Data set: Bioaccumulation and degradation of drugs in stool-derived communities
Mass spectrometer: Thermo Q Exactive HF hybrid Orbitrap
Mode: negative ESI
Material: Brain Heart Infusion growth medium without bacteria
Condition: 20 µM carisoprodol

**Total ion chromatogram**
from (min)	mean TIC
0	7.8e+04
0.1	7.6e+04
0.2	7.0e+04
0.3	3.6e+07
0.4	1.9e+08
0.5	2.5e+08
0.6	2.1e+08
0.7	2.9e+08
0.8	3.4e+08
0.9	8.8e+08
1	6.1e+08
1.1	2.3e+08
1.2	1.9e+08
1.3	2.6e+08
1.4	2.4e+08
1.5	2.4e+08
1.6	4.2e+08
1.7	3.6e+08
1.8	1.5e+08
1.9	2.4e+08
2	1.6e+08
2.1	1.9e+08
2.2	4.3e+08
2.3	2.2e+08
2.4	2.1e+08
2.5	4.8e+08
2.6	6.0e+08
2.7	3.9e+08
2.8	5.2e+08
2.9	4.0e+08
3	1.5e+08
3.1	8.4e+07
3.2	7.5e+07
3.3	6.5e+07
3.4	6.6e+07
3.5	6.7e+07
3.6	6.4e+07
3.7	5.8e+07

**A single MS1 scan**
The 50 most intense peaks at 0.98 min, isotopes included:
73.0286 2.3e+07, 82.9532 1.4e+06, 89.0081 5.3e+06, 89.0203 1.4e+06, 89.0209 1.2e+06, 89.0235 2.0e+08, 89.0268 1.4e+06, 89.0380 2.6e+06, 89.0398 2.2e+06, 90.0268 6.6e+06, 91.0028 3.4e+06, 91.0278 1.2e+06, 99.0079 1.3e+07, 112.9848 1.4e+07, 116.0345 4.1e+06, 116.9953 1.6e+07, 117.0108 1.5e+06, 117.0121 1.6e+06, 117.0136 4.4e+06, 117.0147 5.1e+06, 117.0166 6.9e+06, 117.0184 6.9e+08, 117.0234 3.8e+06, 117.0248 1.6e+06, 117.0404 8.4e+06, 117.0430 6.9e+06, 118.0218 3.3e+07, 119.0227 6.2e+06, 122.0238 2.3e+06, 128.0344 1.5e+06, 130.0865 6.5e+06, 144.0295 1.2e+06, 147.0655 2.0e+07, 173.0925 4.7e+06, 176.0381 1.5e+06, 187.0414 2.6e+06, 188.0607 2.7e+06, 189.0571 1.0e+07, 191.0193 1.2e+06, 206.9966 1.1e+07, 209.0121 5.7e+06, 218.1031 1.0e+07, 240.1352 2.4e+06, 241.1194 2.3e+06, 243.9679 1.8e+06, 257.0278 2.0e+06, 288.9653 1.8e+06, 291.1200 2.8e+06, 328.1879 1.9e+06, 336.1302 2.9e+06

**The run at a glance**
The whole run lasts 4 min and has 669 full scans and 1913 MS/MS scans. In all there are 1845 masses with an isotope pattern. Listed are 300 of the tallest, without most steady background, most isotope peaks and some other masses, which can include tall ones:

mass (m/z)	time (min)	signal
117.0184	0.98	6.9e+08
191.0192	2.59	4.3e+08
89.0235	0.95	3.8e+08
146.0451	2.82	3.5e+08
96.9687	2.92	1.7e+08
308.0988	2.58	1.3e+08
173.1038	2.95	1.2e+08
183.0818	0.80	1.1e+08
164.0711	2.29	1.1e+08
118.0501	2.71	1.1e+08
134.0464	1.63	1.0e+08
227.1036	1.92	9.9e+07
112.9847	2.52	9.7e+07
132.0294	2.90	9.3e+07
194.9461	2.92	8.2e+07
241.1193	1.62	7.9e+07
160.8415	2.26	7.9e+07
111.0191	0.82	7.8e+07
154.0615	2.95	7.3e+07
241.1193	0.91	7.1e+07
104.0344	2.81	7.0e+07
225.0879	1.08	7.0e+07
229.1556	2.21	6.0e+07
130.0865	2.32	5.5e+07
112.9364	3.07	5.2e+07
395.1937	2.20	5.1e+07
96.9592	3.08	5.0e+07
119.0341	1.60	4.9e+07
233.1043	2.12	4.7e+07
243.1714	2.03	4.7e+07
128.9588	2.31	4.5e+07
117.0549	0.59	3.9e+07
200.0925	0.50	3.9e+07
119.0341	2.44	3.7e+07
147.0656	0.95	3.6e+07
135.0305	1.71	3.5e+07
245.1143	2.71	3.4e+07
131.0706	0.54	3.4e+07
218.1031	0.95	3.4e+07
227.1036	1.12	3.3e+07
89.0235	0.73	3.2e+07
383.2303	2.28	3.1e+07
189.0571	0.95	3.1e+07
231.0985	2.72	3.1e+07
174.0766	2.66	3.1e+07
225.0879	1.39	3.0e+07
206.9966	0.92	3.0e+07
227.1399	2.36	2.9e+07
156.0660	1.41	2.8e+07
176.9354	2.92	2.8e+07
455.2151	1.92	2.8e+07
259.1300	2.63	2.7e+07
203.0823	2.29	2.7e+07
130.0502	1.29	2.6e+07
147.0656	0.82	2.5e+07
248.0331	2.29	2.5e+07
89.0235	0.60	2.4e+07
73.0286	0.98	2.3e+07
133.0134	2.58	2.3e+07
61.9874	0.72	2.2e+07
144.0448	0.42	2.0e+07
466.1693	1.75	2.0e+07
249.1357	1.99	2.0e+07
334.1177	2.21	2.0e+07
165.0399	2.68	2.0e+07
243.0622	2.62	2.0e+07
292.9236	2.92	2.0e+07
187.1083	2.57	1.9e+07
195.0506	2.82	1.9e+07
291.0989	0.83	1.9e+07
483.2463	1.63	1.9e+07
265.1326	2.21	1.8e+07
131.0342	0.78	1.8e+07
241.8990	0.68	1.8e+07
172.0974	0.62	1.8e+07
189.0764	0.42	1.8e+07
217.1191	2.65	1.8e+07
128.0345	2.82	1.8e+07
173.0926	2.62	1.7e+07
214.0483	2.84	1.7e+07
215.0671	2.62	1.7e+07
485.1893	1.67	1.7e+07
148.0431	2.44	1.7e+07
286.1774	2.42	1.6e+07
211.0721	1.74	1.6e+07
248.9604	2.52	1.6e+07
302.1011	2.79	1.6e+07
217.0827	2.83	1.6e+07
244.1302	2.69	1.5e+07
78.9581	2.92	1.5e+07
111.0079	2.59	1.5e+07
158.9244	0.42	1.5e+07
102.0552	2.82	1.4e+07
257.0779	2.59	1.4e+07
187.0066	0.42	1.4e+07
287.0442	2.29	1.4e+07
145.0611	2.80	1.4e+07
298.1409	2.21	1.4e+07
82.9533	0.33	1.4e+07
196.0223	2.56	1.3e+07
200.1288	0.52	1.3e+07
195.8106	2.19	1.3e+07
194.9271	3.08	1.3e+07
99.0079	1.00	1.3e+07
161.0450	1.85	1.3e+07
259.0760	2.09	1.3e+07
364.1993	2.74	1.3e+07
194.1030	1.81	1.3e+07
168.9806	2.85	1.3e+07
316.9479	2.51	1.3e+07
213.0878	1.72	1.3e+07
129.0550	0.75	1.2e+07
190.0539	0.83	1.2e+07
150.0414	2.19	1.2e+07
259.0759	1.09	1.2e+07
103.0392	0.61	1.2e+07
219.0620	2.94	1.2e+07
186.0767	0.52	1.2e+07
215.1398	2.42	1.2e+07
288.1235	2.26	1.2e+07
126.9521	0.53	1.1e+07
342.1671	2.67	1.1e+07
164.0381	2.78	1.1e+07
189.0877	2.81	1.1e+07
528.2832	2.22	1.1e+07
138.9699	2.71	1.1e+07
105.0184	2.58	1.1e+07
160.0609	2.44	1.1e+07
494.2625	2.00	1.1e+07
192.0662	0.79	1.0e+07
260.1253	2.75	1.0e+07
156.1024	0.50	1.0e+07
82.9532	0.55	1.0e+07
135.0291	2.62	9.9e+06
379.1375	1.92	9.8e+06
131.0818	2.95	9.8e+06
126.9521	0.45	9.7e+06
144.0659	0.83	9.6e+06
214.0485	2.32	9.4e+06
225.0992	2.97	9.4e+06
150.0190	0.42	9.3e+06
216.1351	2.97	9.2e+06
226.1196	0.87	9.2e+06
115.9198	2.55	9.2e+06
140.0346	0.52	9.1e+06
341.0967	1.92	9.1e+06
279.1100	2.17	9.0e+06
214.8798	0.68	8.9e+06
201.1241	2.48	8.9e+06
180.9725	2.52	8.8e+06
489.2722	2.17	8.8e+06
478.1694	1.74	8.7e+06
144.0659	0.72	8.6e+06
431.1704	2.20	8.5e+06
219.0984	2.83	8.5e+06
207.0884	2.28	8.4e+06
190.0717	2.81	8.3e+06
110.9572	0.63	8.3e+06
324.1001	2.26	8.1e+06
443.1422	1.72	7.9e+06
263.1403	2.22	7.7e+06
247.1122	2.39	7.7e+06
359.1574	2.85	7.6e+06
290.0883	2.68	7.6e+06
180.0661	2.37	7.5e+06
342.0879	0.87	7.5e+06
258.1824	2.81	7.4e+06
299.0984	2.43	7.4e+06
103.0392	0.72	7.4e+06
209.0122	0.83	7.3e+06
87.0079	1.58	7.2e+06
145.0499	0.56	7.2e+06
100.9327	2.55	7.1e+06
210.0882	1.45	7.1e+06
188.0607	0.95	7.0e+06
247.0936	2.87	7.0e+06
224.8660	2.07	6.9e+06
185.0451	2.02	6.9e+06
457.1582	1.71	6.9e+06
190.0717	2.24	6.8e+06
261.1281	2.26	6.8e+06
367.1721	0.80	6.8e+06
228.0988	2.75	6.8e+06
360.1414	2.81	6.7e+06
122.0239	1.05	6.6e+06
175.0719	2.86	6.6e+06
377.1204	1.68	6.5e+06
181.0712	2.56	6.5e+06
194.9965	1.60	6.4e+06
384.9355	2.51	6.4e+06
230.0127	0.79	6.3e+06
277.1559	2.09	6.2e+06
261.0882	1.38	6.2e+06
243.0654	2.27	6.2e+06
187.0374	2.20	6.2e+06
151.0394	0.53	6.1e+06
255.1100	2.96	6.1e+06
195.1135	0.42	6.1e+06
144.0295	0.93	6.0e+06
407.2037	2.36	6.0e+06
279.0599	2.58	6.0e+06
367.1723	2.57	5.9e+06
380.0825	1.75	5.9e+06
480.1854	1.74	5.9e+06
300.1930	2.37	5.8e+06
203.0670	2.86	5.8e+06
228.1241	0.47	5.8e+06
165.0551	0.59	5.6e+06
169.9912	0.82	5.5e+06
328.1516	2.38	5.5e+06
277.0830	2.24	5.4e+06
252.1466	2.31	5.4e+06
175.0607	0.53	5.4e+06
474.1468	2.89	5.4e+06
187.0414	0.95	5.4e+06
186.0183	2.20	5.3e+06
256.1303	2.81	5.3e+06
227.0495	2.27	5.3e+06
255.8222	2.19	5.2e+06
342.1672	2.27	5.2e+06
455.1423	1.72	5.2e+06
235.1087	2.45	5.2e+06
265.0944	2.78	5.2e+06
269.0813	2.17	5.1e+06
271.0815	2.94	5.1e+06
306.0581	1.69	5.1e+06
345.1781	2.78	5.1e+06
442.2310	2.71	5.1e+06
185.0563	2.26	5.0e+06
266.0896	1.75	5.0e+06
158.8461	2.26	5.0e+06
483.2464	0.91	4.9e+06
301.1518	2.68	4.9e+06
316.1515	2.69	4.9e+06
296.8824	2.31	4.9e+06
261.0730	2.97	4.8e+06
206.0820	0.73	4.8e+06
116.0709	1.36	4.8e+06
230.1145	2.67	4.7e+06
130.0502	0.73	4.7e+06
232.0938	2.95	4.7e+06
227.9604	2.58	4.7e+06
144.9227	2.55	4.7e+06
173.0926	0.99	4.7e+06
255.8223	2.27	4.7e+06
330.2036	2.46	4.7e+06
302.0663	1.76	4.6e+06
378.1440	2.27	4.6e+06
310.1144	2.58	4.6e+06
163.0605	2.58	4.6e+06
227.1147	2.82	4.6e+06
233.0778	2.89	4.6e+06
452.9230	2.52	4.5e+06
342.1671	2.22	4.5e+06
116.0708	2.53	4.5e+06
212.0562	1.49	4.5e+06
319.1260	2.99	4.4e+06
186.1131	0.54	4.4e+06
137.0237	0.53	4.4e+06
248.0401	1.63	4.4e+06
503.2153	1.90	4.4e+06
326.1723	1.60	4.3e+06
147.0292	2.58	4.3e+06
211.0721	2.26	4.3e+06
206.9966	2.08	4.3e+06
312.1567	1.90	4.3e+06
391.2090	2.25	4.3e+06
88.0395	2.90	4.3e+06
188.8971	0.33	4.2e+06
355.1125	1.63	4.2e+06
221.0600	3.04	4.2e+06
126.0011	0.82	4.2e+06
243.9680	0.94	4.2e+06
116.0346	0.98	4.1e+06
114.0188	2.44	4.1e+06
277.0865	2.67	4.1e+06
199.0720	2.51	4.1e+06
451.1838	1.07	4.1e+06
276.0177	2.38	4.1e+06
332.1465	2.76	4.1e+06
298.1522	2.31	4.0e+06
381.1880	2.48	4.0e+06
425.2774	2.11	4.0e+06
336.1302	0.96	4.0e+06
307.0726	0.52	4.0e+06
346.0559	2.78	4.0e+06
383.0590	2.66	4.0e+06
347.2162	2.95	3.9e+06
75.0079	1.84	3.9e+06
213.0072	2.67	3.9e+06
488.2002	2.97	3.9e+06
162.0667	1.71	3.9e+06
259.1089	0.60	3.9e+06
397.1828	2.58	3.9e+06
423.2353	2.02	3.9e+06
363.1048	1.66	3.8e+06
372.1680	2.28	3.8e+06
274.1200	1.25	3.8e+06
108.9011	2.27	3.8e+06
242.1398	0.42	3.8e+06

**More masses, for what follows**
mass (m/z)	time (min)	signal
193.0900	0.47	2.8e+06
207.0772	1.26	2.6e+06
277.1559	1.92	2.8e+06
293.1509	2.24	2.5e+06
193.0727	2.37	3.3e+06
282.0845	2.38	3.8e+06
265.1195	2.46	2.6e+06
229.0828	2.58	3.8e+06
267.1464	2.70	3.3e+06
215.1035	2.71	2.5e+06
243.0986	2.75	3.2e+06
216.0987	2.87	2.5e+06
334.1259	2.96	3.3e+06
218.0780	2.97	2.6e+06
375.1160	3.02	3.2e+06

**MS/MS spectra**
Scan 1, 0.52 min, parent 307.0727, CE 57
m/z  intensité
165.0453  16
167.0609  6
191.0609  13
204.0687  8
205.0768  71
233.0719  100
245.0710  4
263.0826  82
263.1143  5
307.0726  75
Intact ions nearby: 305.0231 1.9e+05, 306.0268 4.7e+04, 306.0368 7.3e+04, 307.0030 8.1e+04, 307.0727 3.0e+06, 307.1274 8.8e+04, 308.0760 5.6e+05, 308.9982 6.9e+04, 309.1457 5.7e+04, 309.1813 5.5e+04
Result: [M-H]- of C17H12N2O4, probably Flazin, O=C(O)c1cc2c([nH]c3ccccc32)c(-c2ccc(CO)o2)n1. Confidence 0.75. Class: Harmala alkaloids.
Structure candidates for C17H12N2O4 [M-H]-, most likely first:
Flazin, O=C(O)c1cc2c([nH]c3ccccc32)c(-c2ccc(CO)o2)n1, p=0.75
other, p=0.25
Annotated peaks:
167.0609: C11H7N2-
191.0609: C13H7N2-
205.0768: C14H9N2-
233.0719: C15H9N2O- loss of C2H2O3
245.0710: C16H9N2O- loss of CH2O3
263.0826: C16H11N2O2- loss of CO2
307.0726: precursor

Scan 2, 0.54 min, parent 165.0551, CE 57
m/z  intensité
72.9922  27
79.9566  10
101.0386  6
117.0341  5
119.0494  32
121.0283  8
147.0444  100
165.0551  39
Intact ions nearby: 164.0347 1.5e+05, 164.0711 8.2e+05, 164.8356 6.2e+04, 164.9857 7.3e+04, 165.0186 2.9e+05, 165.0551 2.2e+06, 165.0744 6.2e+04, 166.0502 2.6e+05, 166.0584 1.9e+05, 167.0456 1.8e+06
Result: Neutral formula C9H10O3 ([M-H]-); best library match 3-phenyllactic acid, SMILES O=C(O)C(O)Cc1ccccc1. (Phenylpropanoids and polyketides / Phenylpropanoic acids).
Annotated peaks:
72.9922: C2HO3- loss of C7H8
101.0386: C8H5- loss of CH2O2 + H2O
117.0341: C8H5O- loss of CH4O2
119.0494: C8H7O- loss of CH2O2
147.0444: C9H7O2- loss of H2O
165.0551: precursor

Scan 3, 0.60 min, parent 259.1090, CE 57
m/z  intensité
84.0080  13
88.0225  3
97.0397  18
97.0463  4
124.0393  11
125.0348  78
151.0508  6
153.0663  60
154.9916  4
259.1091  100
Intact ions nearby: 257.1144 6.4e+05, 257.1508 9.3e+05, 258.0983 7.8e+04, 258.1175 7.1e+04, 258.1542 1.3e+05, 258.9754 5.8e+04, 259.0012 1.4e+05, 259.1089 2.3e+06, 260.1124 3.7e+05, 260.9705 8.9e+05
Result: [M-H]- of cyclo(tyrosyl-prolyl) (C14H16N2O3); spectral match. O=C1C(Cc2ccc(O)cc2)N=C(O)C2CCCN12. Class: Organic acids and derivatives / Carboxylic acids and derivatives.
Annotated peaks:
84.0080: C3H2NO2-
97.0397: C4H5N2O-
124.0393: C6H6NO2-
125.0348: C5H5N2O2-
153.0663: C7H9N2O2- from *C1N=C(O)C2CCCN2C1=O
259.1091: precursor

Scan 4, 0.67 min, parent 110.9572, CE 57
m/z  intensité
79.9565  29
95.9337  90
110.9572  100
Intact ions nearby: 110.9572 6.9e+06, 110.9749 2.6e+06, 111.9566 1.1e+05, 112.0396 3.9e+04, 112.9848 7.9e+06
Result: Tentatively (sulfanylsulfonyl)methane, CS(=O)(=O)S (CH4O2S2, [M-H]-). Confidence 0.53. Class: Sulfonyls.
Structure candidates for CH4O2S2 [M-H]-, most likely first:
(sulfanylsulfonyl)methane, CS(=O)(=O)S, p=0.53
sulfinosulfanylmethane, CSS(=O)O, p=0.14
other, p=0.33

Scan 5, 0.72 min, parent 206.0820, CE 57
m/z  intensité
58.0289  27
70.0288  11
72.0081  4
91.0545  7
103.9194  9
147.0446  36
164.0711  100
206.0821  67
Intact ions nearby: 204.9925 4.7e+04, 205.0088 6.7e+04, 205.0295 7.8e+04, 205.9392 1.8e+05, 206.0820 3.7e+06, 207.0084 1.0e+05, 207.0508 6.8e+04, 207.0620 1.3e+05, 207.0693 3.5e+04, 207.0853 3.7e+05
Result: N-acetylphenylalanine, C11H13NO3, [M-H]-, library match (level 2). SMILES CC(=O)NC(Cc1ccccc1)C(=O)O. (Organic acids and derivatives > Carboxylic acids and derivatives).
Annotated peaks:
58.0289: C2H4NO-
70.0288: C3H4NO-
72.0081: C2H2NO2-
91.0545: C7H7- from *Cc1ccccc1
147.0446: C9H7O2- from *C(Cc1ccccc1)C(=O)O
164.0711: C9H10NO2- loss of C2H2O
206.0821: precursor

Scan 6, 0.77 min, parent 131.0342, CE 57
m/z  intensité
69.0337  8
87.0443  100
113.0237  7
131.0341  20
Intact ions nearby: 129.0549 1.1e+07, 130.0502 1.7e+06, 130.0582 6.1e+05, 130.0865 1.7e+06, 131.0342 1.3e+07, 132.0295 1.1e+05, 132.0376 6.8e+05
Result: Tentatively Glutaric acid, O=C(O)CCCC(=O)O (C5H8O4, [M-H]-). Confidence 0.65.
Structure candidates for C5H8O4 [M-H]-, most likely first:
Glutaric acid, O=C(O)CCCC(=O)O, p=0.65
Methylsuccinic acid, CC(CC(=O)O)C(=O)O, p=0.04
2-hydroxy-2-methyl-3-oxobutanoic acid, CC(=O)C(C)(O)C(=O)O, p=0.03
other, p=0.28
Annotated peaks:
69.0337: C4H5O- loss of CH2O3
87.0443: C4H7O2- loss of CO2
113.0237: C5H5O3- loss of H2O
131.0341: precursor

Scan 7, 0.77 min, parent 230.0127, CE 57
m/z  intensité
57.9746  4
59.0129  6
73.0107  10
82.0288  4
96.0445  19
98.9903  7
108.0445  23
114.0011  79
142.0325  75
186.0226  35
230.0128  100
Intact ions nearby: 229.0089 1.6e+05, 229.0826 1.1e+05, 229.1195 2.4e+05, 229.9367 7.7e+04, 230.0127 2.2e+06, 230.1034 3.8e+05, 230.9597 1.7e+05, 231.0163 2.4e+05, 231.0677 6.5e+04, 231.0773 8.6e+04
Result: Tentatively O=C(O)C1CSC2(C(=O)O)CCC(=O)N12 (C8H9NO5S, [M-H]-). Confidence 0.54. Class: Carboxylic acids and derivatives.
Structure candidates for C8H9NO5S [M-H]-, most likely first:
O=C(O)C1CSC2(C(=O)O)CCC(=O)N12, p=0.54
other, p=0.46
Annotated peaks:
57.9746: CNS-
59.0129: C2H3O2-
73.0107: C3H5S-
82.0288: C4H4NO-
96.0445: C5H6NO-
98.9903: C4H3OS-
108.0445: C6H6NO-
114.0011: C4H4NOS-
142.0325: C6H8NOS- loss of C2O4
186.0226: C7H8NO3S- loss of CO2
230.0128: precursor

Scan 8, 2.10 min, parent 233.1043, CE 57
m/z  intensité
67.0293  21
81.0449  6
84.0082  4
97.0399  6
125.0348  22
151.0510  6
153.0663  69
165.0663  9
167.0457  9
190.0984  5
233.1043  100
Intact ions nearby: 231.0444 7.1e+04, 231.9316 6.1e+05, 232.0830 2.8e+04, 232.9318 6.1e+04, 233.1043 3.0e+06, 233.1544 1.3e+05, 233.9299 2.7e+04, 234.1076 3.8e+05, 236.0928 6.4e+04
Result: Level 3: C11H14N4O2 | [M-H]- | Cyclo(his-pro) or isomer | O=C1NC(Cc2cnc[nH]2)C(=O)N2CCCC12. (Organic acids and derivatives > Carboxylic acids and derivatives).
Annotated peaks:
67.0293: C3H3N2-
81.0449: C4H5N2-
84.0082: C3H2NO2-
97.0399: C4H5N2O-
125.0348: C5H5N2O2-
151.0510: C7H7N2O2- loss of C4H6N2
153.0663: C7H9N2O2- loss of C4H4N2
165.0663: C8H9N2O2- loss of C3H4N2
190.0984: C10H12N3O- loss of HNCO
233.1043: precursor

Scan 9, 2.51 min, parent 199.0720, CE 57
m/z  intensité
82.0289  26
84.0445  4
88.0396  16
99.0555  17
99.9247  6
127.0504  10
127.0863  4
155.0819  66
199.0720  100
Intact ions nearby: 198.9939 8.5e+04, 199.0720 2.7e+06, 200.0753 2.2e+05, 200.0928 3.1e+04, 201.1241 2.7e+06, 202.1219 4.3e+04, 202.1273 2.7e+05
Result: Likely 2-[[(2S)-5-oxopyrrolidine-2-carbonyl]amino]propanoic acid, CC(NC(=O)C1CCC(=O)N1)C(=O)O or a close isomer (C8H12N2O4, [M-H]-). Confidence 0.73. Class: Carboxylic acids and derivatives.
Annotated peaks:
82.0289: C4H4NO-
84.0445: C4H6NO-
88.0396: C3H6NO2-
99.0555: C4H7N2O-
127.0504: C5H7N2O2- loss of C3H4O2
127.0863: C6H11N2O- loss of C2O3
155.0819: C7H11N2O2- loss of CO2
199.0720: precursor

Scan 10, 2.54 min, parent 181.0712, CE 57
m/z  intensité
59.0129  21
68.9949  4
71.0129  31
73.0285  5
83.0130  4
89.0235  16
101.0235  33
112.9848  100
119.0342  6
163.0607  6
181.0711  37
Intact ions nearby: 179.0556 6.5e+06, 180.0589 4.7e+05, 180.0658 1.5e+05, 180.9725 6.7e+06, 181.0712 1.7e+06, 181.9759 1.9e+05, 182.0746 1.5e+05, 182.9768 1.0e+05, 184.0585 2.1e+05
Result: Likely Mannitol, OCC(O)C(O)C(O)C(O)CO or a close isomer (C6H14O6, [M-H]-). Confidence 0.88. Class: Organooxygen compounds. The spectrum may be mixed.
Annotated peaks:
59.0129: C2H3O2-
71.0129: C3H3O2-
73.0285: C3H5O2-
83.0130: C4H3O2-
89.0235: C3H5O3- loss of C3H8O3
101.0235: C4H5O3-
119.0342: C4H7O4- loss of C2H6O2
163.0607: C6H11O5- loss of H2O
181.0711: precursor

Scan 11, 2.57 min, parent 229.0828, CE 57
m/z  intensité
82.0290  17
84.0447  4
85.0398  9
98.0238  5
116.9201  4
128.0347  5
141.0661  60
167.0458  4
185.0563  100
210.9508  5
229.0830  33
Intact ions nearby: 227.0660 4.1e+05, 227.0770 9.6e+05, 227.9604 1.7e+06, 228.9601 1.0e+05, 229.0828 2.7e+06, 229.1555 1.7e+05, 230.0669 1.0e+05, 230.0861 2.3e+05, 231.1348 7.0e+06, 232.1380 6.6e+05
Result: Likely CC(O)C(NC(=O)C1CCC(=O)N1)C(=O)O or a close isomer (C9H14N2O5, [M-H]-). Confidence 0.72. Class: Carboxylic acids and derivatives.
Annotated peaks:
82.0290: C4H4NO-
84.0447: C4H6NO-
85.0398: C3H5N2O-
98.0238: C4H4NO2-
128.0347: C5H6NO3-
141.0661: C6H9N2O2- loss of C3H4O3
167.0458: C7H7N2O3- loss of C2H6O2
185.0563: C7H9N2O4- loss of C2H4O
229.0830: precursor

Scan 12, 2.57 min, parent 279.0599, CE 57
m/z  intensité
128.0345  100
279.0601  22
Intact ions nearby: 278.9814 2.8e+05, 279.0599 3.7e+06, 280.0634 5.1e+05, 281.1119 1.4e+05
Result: [M+Na-2H]- of C10H14N2O6; a weak lead is PyroGlu-Glu, O=C(O)CCC(NC(=O)C1CCC(=O)N1)C(=O)O or something close to it. Confidence 0.65. Class: Carboxylic acids and derivatives. This ion alone may not settle the call.
Annotated peaks:
128.0345: C5H6NO3-
279.0601: precursor

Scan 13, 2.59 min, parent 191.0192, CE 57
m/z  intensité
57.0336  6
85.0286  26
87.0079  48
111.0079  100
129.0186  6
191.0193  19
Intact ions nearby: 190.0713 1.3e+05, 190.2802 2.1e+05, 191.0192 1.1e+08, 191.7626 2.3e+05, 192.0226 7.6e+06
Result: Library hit: Citric acid; C6H8O7; [M-H]-; O=C(O)CC(O)(CC(=O)O)C(=O)O. Class: Organic acids and derivatives / Carboxylic acids and derivatives.
Annotated peaks:
57.0336: C3H5O-
85.0286: C4H5O2-
87.0079: C3H3O3-
111.0079: C5H3O3- loss of CH4O4
129.0186: C5H5O4- loss of CH2O3
191.0193: precursor

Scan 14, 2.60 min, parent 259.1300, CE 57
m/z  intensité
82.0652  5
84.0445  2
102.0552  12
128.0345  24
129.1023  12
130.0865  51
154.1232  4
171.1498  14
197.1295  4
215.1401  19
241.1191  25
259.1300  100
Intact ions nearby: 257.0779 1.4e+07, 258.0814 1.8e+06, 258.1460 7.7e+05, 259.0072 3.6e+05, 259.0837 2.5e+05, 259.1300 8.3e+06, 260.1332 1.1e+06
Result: [M-H]- of C11H20N2O5; a weak lead is Leu-Glu, CC(C)CC(N)C(=O)NC(CCC(=O)O)C(=O)O or something close to it. Confidence 0.69. Class: Carboxylic acids and derivatives.
Structure candidates for C11H20N2O5 [M-H]-, most likely first:
Leu-Glu, CC(C)CC(N)C(=O)NC(CCC(=O)O)C(=O)O, p=0.10
Isoleucylglutamate, CCC(C)C(N)C(=O)NC(CCC(=O)O)C(=O)O, p=0.07
other, p=0.83
Annotated peaks:
82.0652: C5H8N-
84.0445: C4H6NO-
102.0552: C4H8NO2-
128.0345: C5H6NO3-
129.1023: C6H13N2O-
130.0865: C6H12NO2-
154.1232: C9H16NO-
171.1498: C9H19N2O- loss of C2O4
197.1295: C10H17N2O2- loss of CH2O3
215.1401: C10H19N2O3- loss of CO2
241.1191: C11H17N2O4- loss of H2O
259.1300: precursor

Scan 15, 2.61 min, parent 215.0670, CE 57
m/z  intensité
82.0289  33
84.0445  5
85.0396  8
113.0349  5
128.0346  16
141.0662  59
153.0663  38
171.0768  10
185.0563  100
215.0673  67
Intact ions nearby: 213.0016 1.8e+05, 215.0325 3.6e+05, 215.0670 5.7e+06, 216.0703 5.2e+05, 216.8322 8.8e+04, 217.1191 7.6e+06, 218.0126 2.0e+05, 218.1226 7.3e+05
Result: Likely O=C1CCC(C(=O)NC(CO)C(=O)O)N1 or a close isomer (C8H12N2O5, [M-H]-). Confidence 0.72. Class: Carboxylic acids and derivatives.
Annotated peaks:
82.0289: C4H4NO-
84.0445: C4H6NO-
85.0396: C3H5N2O-
113.0349: C4H5N2O2-
128.0346: C5H6NO3- loss of C3H5NO2
141.0662: C6H9N2O2- loss of C2H2O3
153.0663: C7H9N2O2- loss of CH2O3
171.0768: C7H11N2O3- loss of CO2
185.0563: C7H9N2O4- loss of CH2O
215.0673: precursor

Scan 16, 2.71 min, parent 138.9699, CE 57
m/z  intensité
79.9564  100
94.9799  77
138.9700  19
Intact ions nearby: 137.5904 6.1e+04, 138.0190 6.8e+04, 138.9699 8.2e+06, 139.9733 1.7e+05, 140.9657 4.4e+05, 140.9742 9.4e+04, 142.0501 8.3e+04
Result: [M-H]- of C2H4O5S, probably Sulfoacetic acid, O=C(O)CS(=O)(=O)O. Confidence 0.80. Class: Organic sulfonic acids and derivatives.
Structure candidates for C2H4O5S [M-H]-, most likely first:
Sulfoacetic acid, O=C(O)CS(=O)(=O)O, p=0.80
other, p=0.20
Annotated peaks:
94.9799: CH3O3S- loss of CO2
138.9700: precursor

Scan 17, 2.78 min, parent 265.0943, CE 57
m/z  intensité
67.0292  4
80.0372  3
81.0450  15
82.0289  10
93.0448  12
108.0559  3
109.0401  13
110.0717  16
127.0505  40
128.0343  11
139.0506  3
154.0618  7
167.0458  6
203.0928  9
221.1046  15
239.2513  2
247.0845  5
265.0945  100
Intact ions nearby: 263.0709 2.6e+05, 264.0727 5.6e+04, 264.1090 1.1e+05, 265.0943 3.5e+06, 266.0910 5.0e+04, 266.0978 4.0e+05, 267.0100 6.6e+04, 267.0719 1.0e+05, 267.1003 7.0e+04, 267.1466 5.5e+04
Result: Likely O=C1CCC(C(=O)NC(Cc2cnc[nH]2)C(=O)O)N1 or a close isomer (C11H14N4O4, [M-H]-). Confidence 0.71. Class: Carboxylic acids and derivatives.
Annotated peaks:
67.0292: C3H3N2-
81.0450: C4H5N2-
82.0289: C4H4NO-
93.0448: C5H5N2-
108.0559: C5H6N3-
109.0401: C5H5N2O-
110.0717: C5H8N3-
127.0505: C5H7N2O2-
128.0343: C5H6NO3-
139.0506: C6H7N2O2-
154.0618: C6H8N3O2-
167.0458: C7H7N2O3- loss of C4H6N2O
203.0928: C10H11N4O- loss of CH2O3
221.1046: C10H13N4O2- loss of CO2
265.0945: precursor

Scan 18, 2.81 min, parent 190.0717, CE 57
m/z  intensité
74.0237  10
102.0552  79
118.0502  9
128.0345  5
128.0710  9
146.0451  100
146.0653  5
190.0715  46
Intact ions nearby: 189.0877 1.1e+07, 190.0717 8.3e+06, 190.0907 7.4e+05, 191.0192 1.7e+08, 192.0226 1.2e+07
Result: Tentatively N-lactoylthreonine, CC(O)C(=O)NC(C(=O)O)C(C)O (C7H13NO5, [M-H]-). Confidence 0.65. Class: Carboxylic acids and derivatives.
Structure candidates for C7H13NO5 [M-H]-, most likely first:
N-lactoylthreonine, CC(O)C(=O)NC(C(=O)O)C(C)O, p=0.65
other, p=0.35
Annotated peaks:
74.0237: C2H4NO2-
102.0552: C4H8NO2- loss of C3H4O3
118.0502: C4H8NO3- loss of C3H4O2
128.0345: C5H6NO3- loss of C2H6O2
128.0710: C6H10NO2- loss of CH2O3
146.0451: C5H8NO4- loss of C2H4O
190.0715: precursor

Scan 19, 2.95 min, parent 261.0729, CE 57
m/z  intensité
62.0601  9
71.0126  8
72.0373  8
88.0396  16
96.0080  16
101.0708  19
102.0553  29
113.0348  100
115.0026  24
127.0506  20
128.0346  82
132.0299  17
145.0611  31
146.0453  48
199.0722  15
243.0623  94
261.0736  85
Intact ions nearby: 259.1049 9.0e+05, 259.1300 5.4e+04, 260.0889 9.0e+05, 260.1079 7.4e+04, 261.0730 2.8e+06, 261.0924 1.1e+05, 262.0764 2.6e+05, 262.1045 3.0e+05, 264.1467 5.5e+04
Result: C9H14N2O7, [M-H]-: Asp-Glu or an isomer (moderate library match). NC(CC(=O)O)C(=O)NC(CCC(=O)O)C(=O)O. (Organic acids and derivatives / Carboxylic acids and derivatives).
Annotated peaks:
96.0080: C4H2NO2-
102.0553: C4H8NO2-
113.0348: C4H5N2O2-
128.0346: C5H6NO3-
146.0453: C5H8NO4-
199.0722: C8H11N2O4- loss of CH2O3
243.0623: C9H11N2O6- loss of H2O
261.0736: precursor

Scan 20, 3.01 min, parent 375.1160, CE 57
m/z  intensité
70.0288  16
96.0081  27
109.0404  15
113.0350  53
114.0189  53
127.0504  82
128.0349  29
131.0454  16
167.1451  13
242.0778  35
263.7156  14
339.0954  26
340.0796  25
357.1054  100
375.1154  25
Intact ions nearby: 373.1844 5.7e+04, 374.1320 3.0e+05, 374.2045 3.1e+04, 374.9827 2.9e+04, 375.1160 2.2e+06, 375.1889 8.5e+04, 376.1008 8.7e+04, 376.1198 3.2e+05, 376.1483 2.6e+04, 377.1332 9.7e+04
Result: Likely Asp-Glu-Asn, NC(=O)CC(NC(=O)C(CCC(=O)O)NC(=O)C(N)CC(=O)O)C(=O)O or a close isomer (C13H20N4O9, [M-H]-). Confidence 0.73. Class: Polypeptides.
Annotated peaks:
70.0288: C3H4NO-
96.0081: C4H2NO2-
109.0404: C5H5N2O-
113.0350: C4H5N2O2-
114.0189: C4H4NO3-
127.0504: C5H7N2O2-
128.0349: C5H6NO3-
131.0454: C4H7N2O3-
242.0778: C9H12N3O5-
357.1054: C13H17N4O8- loss of H2O
375.1154: precursor

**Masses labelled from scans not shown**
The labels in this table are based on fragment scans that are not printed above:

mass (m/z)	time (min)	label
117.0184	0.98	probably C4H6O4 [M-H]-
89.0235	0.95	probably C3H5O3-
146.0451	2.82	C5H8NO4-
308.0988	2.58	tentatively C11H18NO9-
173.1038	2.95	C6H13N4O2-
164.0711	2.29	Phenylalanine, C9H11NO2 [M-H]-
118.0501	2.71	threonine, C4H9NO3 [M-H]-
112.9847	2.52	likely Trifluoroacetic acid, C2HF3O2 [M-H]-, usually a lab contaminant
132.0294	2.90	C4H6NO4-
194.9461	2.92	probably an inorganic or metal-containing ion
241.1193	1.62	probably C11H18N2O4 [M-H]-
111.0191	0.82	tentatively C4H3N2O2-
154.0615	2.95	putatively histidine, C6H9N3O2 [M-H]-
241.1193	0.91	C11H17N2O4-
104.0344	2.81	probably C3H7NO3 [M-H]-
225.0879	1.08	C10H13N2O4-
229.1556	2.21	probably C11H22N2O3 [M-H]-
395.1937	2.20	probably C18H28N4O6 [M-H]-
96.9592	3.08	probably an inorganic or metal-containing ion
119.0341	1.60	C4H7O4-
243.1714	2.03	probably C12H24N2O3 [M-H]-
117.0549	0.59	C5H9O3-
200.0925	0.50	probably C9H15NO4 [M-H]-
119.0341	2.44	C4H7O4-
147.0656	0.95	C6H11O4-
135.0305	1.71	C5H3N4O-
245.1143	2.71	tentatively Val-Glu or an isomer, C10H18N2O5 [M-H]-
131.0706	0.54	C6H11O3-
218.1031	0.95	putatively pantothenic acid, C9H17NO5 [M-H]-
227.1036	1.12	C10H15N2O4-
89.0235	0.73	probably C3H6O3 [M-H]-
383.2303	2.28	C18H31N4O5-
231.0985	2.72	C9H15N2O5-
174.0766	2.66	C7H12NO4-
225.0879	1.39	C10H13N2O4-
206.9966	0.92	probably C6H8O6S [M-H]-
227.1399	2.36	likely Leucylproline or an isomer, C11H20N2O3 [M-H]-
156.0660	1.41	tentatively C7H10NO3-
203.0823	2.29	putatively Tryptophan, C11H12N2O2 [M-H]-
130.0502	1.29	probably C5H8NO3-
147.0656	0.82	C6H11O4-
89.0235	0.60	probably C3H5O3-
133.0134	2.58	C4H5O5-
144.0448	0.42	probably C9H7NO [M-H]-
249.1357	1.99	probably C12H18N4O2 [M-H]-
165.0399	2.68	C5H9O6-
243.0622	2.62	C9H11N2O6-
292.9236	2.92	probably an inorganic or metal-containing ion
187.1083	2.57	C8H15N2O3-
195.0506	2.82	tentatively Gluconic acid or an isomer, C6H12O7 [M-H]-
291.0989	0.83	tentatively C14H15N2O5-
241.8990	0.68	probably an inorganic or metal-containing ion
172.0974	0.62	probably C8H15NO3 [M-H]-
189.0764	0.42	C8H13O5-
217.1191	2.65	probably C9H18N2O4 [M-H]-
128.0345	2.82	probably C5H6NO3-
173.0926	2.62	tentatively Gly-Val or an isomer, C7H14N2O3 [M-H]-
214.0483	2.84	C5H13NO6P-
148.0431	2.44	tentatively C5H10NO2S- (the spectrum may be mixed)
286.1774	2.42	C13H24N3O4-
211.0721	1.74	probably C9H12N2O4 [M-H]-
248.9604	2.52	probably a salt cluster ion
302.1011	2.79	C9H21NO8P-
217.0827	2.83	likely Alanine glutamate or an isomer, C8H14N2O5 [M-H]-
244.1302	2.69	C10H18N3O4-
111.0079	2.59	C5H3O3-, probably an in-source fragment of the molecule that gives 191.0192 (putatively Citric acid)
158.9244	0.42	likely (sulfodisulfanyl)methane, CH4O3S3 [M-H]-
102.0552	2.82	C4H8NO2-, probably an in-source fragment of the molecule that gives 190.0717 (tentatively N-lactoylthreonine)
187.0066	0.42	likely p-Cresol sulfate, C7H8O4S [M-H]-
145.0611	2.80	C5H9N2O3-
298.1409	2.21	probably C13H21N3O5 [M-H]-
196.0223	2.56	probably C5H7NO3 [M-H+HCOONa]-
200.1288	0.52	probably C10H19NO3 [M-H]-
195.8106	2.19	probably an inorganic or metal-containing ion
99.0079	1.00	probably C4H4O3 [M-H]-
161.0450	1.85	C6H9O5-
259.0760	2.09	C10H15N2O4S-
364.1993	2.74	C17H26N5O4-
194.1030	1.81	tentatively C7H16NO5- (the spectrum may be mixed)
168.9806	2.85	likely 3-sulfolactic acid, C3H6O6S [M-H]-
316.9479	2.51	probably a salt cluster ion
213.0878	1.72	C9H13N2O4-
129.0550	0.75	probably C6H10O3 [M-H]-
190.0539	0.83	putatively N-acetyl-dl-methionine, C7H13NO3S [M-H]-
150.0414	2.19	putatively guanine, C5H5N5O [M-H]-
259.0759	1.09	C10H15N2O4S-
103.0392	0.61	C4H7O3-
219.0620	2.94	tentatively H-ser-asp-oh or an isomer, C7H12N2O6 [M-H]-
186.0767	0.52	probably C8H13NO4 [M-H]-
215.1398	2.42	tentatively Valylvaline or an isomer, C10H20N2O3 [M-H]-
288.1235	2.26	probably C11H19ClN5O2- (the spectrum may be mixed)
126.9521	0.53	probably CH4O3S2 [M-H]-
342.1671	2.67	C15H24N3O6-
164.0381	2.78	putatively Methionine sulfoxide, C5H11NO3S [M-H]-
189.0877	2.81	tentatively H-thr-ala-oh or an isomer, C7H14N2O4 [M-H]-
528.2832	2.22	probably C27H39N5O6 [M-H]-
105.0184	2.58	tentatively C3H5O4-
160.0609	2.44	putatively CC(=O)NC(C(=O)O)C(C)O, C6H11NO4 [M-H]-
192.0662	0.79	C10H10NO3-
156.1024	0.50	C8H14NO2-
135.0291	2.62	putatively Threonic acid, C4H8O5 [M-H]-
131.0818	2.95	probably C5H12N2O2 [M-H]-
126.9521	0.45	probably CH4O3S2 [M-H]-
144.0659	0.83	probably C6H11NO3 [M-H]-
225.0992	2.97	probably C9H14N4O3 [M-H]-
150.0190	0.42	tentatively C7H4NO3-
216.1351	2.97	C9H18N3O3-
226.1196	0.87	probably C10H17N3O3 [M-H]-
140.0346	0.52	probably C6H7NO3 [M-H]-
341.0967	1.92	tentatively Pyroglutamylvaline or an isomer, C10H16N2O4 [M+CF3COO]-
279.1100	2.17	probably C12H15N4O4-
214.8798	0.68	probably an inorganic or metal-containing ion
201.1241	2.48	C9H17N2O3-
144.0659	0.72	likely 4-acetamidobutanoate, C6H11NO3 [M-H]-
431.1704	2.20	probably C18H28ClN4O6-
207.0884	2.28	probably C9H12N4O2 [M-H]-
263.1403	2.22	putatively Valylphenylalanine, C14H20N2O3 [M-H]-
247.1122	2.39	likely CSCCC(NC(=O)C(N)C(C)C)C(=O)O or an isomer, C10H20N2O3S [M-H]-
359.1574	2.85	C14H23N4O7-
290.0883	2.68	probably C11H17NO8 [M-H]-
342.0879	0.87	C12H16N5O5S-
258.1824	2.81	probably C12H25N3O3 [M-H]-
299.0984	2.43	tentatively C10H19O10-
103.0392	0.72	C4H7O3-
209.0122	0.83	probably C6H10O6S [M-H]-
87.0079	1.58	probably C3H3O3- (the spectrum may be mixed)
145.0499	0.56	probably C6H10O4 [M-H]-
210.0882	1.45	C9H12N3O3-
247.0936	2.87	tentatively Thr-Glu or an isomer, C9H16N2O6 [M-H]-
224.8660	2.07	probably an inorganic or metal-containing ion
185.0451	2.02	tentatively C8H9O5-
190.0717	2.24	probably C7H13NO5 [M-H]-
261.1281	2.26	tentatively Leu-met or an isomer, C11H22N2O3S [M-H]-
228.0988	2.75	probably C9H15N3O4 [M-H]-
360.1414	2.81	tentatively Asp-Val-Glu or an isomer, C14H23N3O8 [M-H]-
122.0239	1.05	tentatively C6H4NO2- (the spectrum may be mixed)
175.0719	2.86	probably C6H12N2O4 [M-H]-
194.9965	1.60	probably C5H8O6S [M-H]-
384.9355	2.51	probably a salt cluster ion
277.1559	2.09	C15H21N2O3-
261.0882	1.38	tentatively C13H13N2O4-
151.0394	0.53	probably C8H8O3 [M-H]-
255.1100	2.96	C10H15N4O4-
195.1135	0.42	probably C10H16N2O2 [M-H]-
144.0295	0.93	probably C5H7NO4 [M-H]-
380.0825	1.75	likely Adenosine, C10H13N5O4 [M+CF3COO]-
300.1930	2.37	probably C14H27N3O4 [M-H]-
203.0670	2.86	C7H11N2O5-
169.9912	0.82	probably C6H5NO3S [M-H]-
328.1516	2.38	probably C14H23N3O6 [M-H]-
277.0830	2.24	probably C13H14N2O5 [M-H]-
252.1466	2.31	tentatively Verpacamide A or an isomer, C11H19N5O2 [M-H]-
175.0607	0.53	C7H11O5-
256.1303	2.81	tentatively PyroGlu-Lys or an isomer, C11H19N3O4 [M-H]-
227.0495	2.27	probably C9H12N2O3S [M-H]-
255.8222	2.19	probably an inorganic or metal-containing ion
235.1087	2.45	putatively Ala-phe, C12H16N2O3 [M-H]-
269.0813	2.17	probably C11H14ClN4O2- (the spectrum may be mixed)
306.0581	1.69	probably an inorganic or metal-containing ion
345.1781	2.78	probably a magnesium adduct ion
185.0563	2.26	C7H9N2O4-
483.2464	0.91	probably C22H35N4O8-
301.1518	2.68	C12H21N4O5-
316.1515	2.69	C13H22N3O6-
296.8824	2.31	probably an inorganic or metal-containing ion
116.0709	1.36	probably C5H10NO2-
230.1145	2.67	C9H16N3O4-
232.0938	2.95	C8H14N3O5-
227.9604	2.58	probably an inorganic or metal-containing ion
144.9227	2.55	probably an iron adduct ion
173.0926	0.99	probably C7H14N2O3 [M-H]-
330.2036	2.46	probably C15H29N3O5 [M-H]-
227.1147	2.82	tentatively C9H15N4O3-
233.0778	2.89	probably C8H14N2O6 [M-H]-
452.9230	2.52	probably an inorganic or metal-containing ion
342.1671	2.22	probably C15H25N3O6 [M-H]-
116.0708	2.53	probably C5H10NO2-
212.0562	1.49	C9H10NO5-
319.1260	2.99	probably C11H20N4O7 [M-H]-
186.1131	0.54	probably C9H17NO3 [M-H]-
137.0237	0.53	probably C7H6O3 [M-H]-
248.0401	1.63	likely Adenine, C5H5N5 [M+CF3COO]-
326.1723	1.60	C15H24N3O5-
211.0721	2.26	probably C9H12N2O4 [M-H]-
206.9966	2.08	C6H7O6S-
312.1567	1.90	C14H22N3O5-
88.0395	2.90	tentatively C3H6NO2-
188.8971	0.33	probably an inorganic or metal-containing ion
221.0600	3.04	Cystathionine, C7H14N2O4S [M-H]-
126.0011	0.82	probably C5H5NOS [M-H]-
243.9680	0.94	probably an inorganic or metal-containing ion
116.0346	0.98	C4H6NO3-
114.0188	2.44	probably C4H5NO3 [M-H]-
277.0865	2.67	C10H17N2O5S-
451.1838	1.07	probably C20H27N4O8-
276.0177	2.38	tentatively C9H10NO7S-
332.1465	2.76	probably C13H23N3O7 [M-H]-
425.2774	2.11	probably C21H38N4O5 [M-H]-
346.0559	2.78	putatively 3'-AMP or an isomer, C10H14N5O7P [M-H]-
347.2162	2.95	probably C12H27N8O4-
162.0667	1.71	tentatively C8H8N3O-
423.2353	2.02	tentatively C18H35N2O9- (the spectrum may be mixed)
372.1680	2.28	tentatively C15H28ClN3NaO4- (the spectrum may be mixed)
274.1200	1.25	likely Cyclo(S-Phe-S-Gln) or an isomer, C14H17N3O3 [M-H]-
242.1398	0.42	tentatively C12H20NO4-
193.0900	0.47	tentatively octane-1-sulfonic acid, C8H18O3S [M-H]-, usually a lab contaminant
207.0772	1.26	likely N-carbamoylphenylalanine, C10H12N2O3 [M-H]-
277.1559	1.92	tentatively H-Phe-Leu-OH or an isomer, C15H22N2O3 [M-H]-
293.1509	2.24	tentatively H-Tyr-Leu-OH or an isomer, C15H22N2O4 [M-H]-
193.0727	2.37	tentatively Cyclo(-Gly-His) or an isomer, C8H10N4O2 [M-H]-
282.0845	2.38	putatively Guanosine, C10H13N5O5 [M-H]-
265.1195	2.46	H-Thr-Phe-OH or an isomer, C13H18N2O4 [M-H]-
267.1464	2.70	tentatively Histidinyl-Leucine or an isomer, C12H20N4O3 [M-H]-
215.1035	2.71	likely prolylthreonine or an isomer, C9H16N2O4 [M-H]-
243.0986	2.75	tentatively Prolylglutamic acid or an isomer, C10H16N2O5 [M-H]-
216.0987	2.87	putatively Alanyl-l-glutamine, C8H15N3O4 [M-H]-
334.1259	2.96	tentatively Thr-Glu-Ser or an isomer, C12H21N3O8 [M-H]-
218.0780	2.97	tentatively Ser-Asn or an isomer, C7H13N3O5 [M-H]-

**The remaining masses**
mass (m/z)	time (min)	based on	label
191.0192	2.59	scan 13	putatively Citric acid, C6H8O7 [M-H]-
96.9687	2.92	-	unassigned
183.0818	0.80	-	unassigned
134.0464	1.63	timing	probably [M-H]- of the molecule that gives 248.0401 (likely Adenine)
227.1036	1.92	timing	probably [M-H]- of the molecule that gives 341.0967 (tentatively Pyroglutamylvaline or an isomer)
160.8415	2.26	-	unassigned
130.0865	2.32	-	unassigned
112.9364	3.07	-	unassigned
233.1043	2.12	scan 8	tentatively Cyclo(his-pro) or an isomer, C11H14N4O2 [M-H]-
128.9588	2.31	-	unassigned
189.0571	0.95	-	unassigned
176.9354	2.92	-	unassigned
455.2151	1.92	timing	probably [2M-H]- of the molecule that gives 341.0967 (tentatively Pyroglutamylvaline or an isomer)
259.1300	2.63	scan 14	tentatively Leu-Glu or an isomer, C11H20N2O5 [M-H]-
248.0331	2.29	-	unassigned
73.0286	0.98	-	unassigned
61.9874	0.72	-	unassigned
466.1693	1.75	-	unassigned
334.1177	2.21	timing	probably [M+Cl]- of the molecule that gives 298.1409 (C13H21N3O5)
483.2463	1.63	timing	probably [2M-H]- of the molecule that gives 241.1193 (C11H18N2O4)
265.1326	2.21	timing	probably [M+Cl]- of the molecule that gives 229.1556 (C11H22N2O3)
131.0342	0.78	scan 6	tentatively Glutaric acid, C5H8O4 [M-H]-
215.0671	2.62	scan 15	likely O=C1CCC(C(=O)NC(CO)C(=O)O)N1 or an isomer, C8H12N2O5 [M-H]-
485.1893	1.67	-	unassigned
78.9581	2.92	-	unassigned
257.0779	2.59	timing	probably [M-H]- of the molecule that gives 279.0599 (tentatively PyroGlu-Glu or an isomer)
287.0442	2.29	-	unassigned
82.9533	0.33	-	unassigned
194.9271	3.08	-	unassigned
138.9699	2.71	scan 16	likely Sulfoacetic acid, C2H4O5S [M-H]-
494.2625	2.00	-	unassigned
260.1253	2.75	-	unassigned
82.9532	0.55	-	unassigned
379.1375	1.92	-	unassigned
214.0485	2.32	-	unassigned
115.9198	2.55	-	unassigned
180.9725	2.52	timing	probably [M-H+HCOONa]- of the molecule that gives 112.9847 (likely Trifluoroacetic acid), usually a lab contaminant
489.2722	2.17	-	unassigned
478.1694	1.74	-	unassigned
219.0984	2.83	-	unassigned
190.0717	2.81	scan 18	tentatively N-lactoylthreonine, C7H13NO5 [M-H]-
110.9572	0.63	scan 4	tentatively (sulfanylsulfonyl)methane, CH4O2S2 [M-H]-
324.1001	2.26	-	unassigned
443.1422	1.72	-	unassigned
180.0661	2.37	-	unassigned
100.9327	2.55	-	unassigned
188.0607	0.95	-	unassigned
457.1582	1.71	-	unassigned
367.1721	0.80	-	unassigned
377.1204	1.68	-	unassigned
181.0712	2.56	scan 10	likely Mannitol or an isomer, C6H14O6 [M-H]- (the spectrum may be mixed)
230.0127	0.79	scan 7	tentatively O=C(O)C1CSC2(C(=O)O)CCC(=O)N12, C8H9NO5S [M-H]-
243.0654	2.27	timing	probably [M+Cl]- of the molecule that gives 207.0884 (C9H12N4O2)
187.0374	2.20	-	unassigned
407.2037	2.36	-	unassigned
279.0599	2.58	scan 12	tentatively PyroGlu-Glu or an isomer, C10H14N2O6 [M+Na-2H]-
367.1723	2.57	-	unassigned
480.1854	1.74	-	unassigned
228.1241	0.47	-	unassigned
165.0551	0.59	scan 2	putatively 3-phenyllactic acid, C9H10O3 [M-H]-
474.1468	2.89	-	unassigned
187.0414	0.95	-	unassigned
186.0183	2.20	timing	probably [M+Cl]- of the molecule that gives 150.0414 (putatively guanine)
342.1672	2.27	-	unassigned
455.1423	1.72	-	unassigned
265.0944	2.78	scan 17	likely O=C1CCC(C(=O)NC(Cc2cnc[nH]2)C(=O)O)N1 or an isomer, C11H14N4O4 [M-H]-
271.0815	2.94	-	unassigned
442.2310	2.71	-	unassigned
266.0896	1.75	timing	probably [M-H]- of the molecule that gives 380.0825 (likely Adenosine)
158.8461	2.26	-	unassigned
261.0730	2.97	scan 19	tentatively Asp-Glu or an isomer, C9H14N2O7 [M-H]-
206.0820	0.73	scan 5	putatively N-acetylphenylalanine, C11H13NO3 [M-H]-
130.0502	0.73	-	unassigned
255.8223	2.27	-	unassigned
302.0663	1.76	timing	probably [M+Cl]- of the molecule that gives 380.0825 (likely Adenosine)
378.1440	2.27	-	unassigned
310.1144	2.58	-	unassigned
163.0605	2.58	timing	probably [M-H-H2O]- of the molecule that gives 181.0712 (likely Mannitol or an isomer)
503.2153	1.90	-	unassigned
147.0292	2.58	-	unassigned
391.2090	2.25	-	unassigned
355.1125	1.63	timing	probably [M+CF3COO]- of the molecule that gives 241.1193 (C11H18N2O4)
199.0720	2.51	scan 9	likely 2-[[(2S)-5-oxopyrrolidine-2-carbonyl]amino]propanoic acid or an isomer, C8H12N2O4 [M-H]-
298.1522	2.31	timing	probably [M+HCOO]- of the molecule that gives 252.1466 (tentatively Verpacamide A or an isomer)
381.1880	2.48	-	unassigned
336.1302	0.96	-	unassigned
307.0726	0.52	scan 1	likely Flazin, C17H12N2O4 [M-H]-
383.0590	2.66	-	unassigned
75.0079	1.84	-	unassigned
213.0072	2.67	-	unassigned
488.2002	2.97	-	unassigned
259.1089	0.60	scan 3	putatively cyclo(tyrosyl-prolyl), C14H16N2O3 [M-H]-
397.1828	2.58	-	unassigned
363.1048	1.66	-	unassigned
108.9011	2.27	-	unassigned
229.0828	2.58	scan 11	likely CC(O)C(NC(=O)C1CCC(=O)N1)C(=O)O or an isomer, C9H14N2O5 [M-H]-
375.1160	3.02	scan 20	likely Asp-Glu-Asn or an isomer, C13H20N4O9 [M-H]-

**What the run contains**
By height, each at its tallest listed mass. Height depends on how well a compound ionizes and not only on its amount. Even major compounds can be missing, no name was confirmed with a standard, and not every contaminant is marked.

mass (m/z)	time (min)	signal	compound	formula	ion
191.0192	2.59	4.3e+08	putatively Citric acid	C6H8O7	[M-H]-
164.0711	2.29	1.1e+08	Phenylalanine	C9H11NO2	[M-H]-
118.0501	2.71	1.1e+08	threonine	C4H9NO3	[M-H]-
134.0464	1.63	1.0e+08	likely Adenine	C5H5N5	probably [M-H]-
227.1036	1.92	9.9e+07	tentatively Pyroglutamylvaline or an isomer	C10H16N2O4	probably [M-H]-
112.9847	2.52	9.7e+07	likely Trifluoroacetic acid, usually a lab contaminant	C2HF3O2	[M-H]-
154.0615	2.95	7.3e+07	putatively histidine	C6H9N3O2	[M-H]-
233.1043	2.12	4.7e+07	tentatively Cyclo(his-pro) or an isomer	C11H14N4O2	[M-H]-
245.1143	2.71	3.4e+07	tentatively Val-Glu or an isomer	C10H18N2O5	[M-H]-
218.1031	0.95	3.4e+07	putatively pantothenic acid	C9H17NO5	[M-H]-
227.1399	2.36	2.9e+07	likely Leucylproline or an isomer	C11H20N2O3	[M-H]-
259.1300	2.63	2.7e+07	tentatively Leu-Glu or an isomer	C11H20N2O5	[M-H]-
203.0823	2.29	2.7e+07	putatively Tryptophan	C11H12N2O2	[M-H]-
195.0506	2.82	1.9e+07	tentatively Gluconic acid or an isomer	C6H12O7	[M-H]-
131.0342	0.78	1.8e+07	tentatively Glutaric acid	C5H8O4	[M-H]-
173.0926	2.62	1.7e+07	tentatively Gly-Val or an isomer	C7H14N2O3	[M-H]-
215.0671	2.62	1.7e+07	likely O=C1CCC(C(=O)NC(CO)C(=O)O)N1 or an isomer	C8H12N2O5	[M-H]-
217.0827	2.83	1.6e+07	likely Alanine glutamate or an isomer	C8H14N2O5	[M-H]-
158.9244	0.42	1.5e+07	likely (sulfodisulfanyl)methane	CH4O3S3	[M-H]-
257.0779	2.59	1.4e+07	tentatively PyroGlu-Glu or an isomer	C10H14N2O6	probably [M-H]-
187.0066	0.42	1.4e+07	likely p-Cresol sulfate	C7H8O4S	[M-H]-
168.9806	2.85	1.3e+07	likely 3-sulfolactic acid	C3H6O6S	[M-H]-
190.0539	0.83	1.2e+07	putatively N-acetyl-dl-methionine	C7H13NO3S	[M-H]-
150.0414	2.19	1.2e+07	putatively guanine	C5H5N5O	[M-H]-
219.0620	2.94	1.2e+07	tentatively H-ser-asp-oh or an isomer	C7H12N2O6	[M-H]-
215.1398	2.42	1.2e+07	tentatively Valylvaline or an isomer	C10H20N2O3	[M-H]-
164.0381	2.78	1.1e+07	putatively Methionine sulfoxide	C5H11NO3S	[M-H]-
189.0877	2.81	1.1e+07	tentatively H-thr-ala-oh or an isomer	C7H14N2O4	[M-H]-
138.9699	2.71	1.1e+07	likely Sulfoacetic acid	C2H4O5S	[M-H]-
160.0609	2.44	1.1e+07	putatively CC(=O)NC(C(=O)O)C(C)O	C6H11NO4	[M-H]-
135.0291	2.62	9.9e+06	putatively Threonic acid	C4H8O5	[M-H]-
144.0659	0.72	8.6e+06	likely 4-acetamidobutanoate	C6H11NO3	[M-H]-
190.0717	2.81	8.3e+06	tentatively N-lactoylthreonine	C7H13NO5	[M-H]-
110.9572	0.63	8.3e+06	tentatively (sulfanylsulfonyl)methane	CH4O2S2	[M-H]-
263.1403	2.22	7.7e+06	putatively Valylphenylalanine	C14H20N2O3	[M-H]-
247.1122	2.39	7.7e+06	likely CSCCC(NC(=O)C(N)C(C)C)C(=O)O or an isomer	C10H20N2O3S	[M-H]-
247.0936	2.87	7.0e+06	tentatively Thr-Glu or an isomer	C9H16N2O6	[M-H]-
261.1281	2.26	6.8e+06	tentatively Leu-met or an isomer	C11H22N2O3S	[M-H]-
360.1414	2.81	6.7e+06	tentatively Asp-Val-Glu or an isomer	C14H23N3O8	[M-H]-
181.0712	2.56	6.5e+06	likely Mannitol or an isomer (the spectrum may be mixed)	C6H14O6	[M-H]-
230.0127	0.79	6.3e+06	tentatively O=C(O)C1CSC2(C(=O)O)CCC(=O)N12	C8H9NO5S	[M-H]-
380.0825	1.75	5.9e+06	likely Adenosine	C10H13N5O4	[M+CF3COO]-
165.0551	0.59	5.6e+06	putatively 3-phenyllactic acid	C9H10O3	[M-H]-
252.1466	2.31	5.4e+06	tentatively Verpacamide A or an isomer	C11H19N5O2	[M-H]-
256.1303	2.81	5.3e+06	tentatively PyroGlu-Lys or an isomer	C11H19N3O4	[M-H]-
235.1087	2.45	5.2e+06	putatively Ala-phe	C12H16N2O3	[M-H]-
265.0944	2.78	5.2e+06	likely O=C1CCC(C(=O)NC(Cc2cnc[nH]2)C(=O)O)N1 or an isomer	C11H14N4O4	[M-H]-
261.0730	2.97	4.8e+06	tentatively Asp-Glu or an isomer	C9H14N2O7	[M-H]-
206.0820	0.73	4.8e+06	putatively N-acetylphenylalanine	C11H13NO3	[M-H]-
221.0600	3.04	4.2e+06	Cystathionine	C7H14N2O4S	[M-H]-
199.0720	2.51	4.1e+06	likely 2-[[(2S)-5-oxopyrrolidine-2-carbonyl]amino]propanoic acid or an isomer	C8H12N2O4	[M-H]-
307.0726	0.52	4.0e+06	likely Flazin	C17H12N2O4	[M-H]-
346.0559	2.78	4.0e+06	putatively 3'-AMP or an isomer	C10H14N5O7P	[M-H]-
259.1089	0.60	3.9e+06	putatively cyclo(tyrosyl-prolyl)	C14H16N2O3	[M-H]-
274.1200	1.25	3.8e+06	likely Cyclo(S-Phe-S-Gln) or an isomer	C14H17N3O3	[M-H]-
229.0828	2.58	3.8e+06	likely CC(O)C(NC(=O)C1CCC(=O)N1)C(=O)O or an isomer	C9H14N2O5	[M-H]-
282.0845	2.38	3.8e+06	putatively Guanosine	C10H13N5O5	[M-H]-
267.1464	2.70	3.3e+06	tentatively Histidinyl-Leucine or an isomer	C12H20N4O3	[M-H]-
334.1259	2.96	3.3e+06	tentatively Thr-Glu-Ser or an isomer	C12H21N3O8	[M-H]-
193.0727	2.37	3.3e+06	tentatively Cyclo(-Gly-His) or an isomer	C8H10N4O2	[M-H]-
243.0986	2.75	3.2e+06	tentatively Prolylglutamic acid or an isomer	C10H16N2O5	[M-H]-
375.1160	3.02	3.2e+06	likely Asp-Glu-Asn or an isomer	C13H20N4O9	[M-H]-
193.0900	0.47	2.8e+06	tentatively octane-1-sulfonic acid, usually a lab contaminant	C8H18O3S	[M-H]-
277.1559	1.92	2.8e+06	tentatively H-Phe-Leu-OH or an isomer	C15H22N2O3	[M-H]-
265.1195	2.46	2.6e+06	H-Thr-Phe-OH or an isomer	C13H18N2O4	[M-H]-
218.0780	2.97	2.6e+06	tentatively Ser-Asn or an isomer	C7H13N3O5	[M-H]-
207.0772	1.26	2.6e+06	likely N-carbamoylphenylalanine	C10H12N2O3	[M-H]-
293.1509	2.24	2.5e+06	tentatively H-Tyr-Leu-OH or an isomer	C15H22N2O4	[M-H]-
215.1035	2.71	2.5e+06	likely prolylthreonine or an isomer	C9H16N2O4	[M-H]-
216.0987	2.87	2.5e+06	putatively Alanyl-l-glutamine	C8H15N3O4	[M-H]-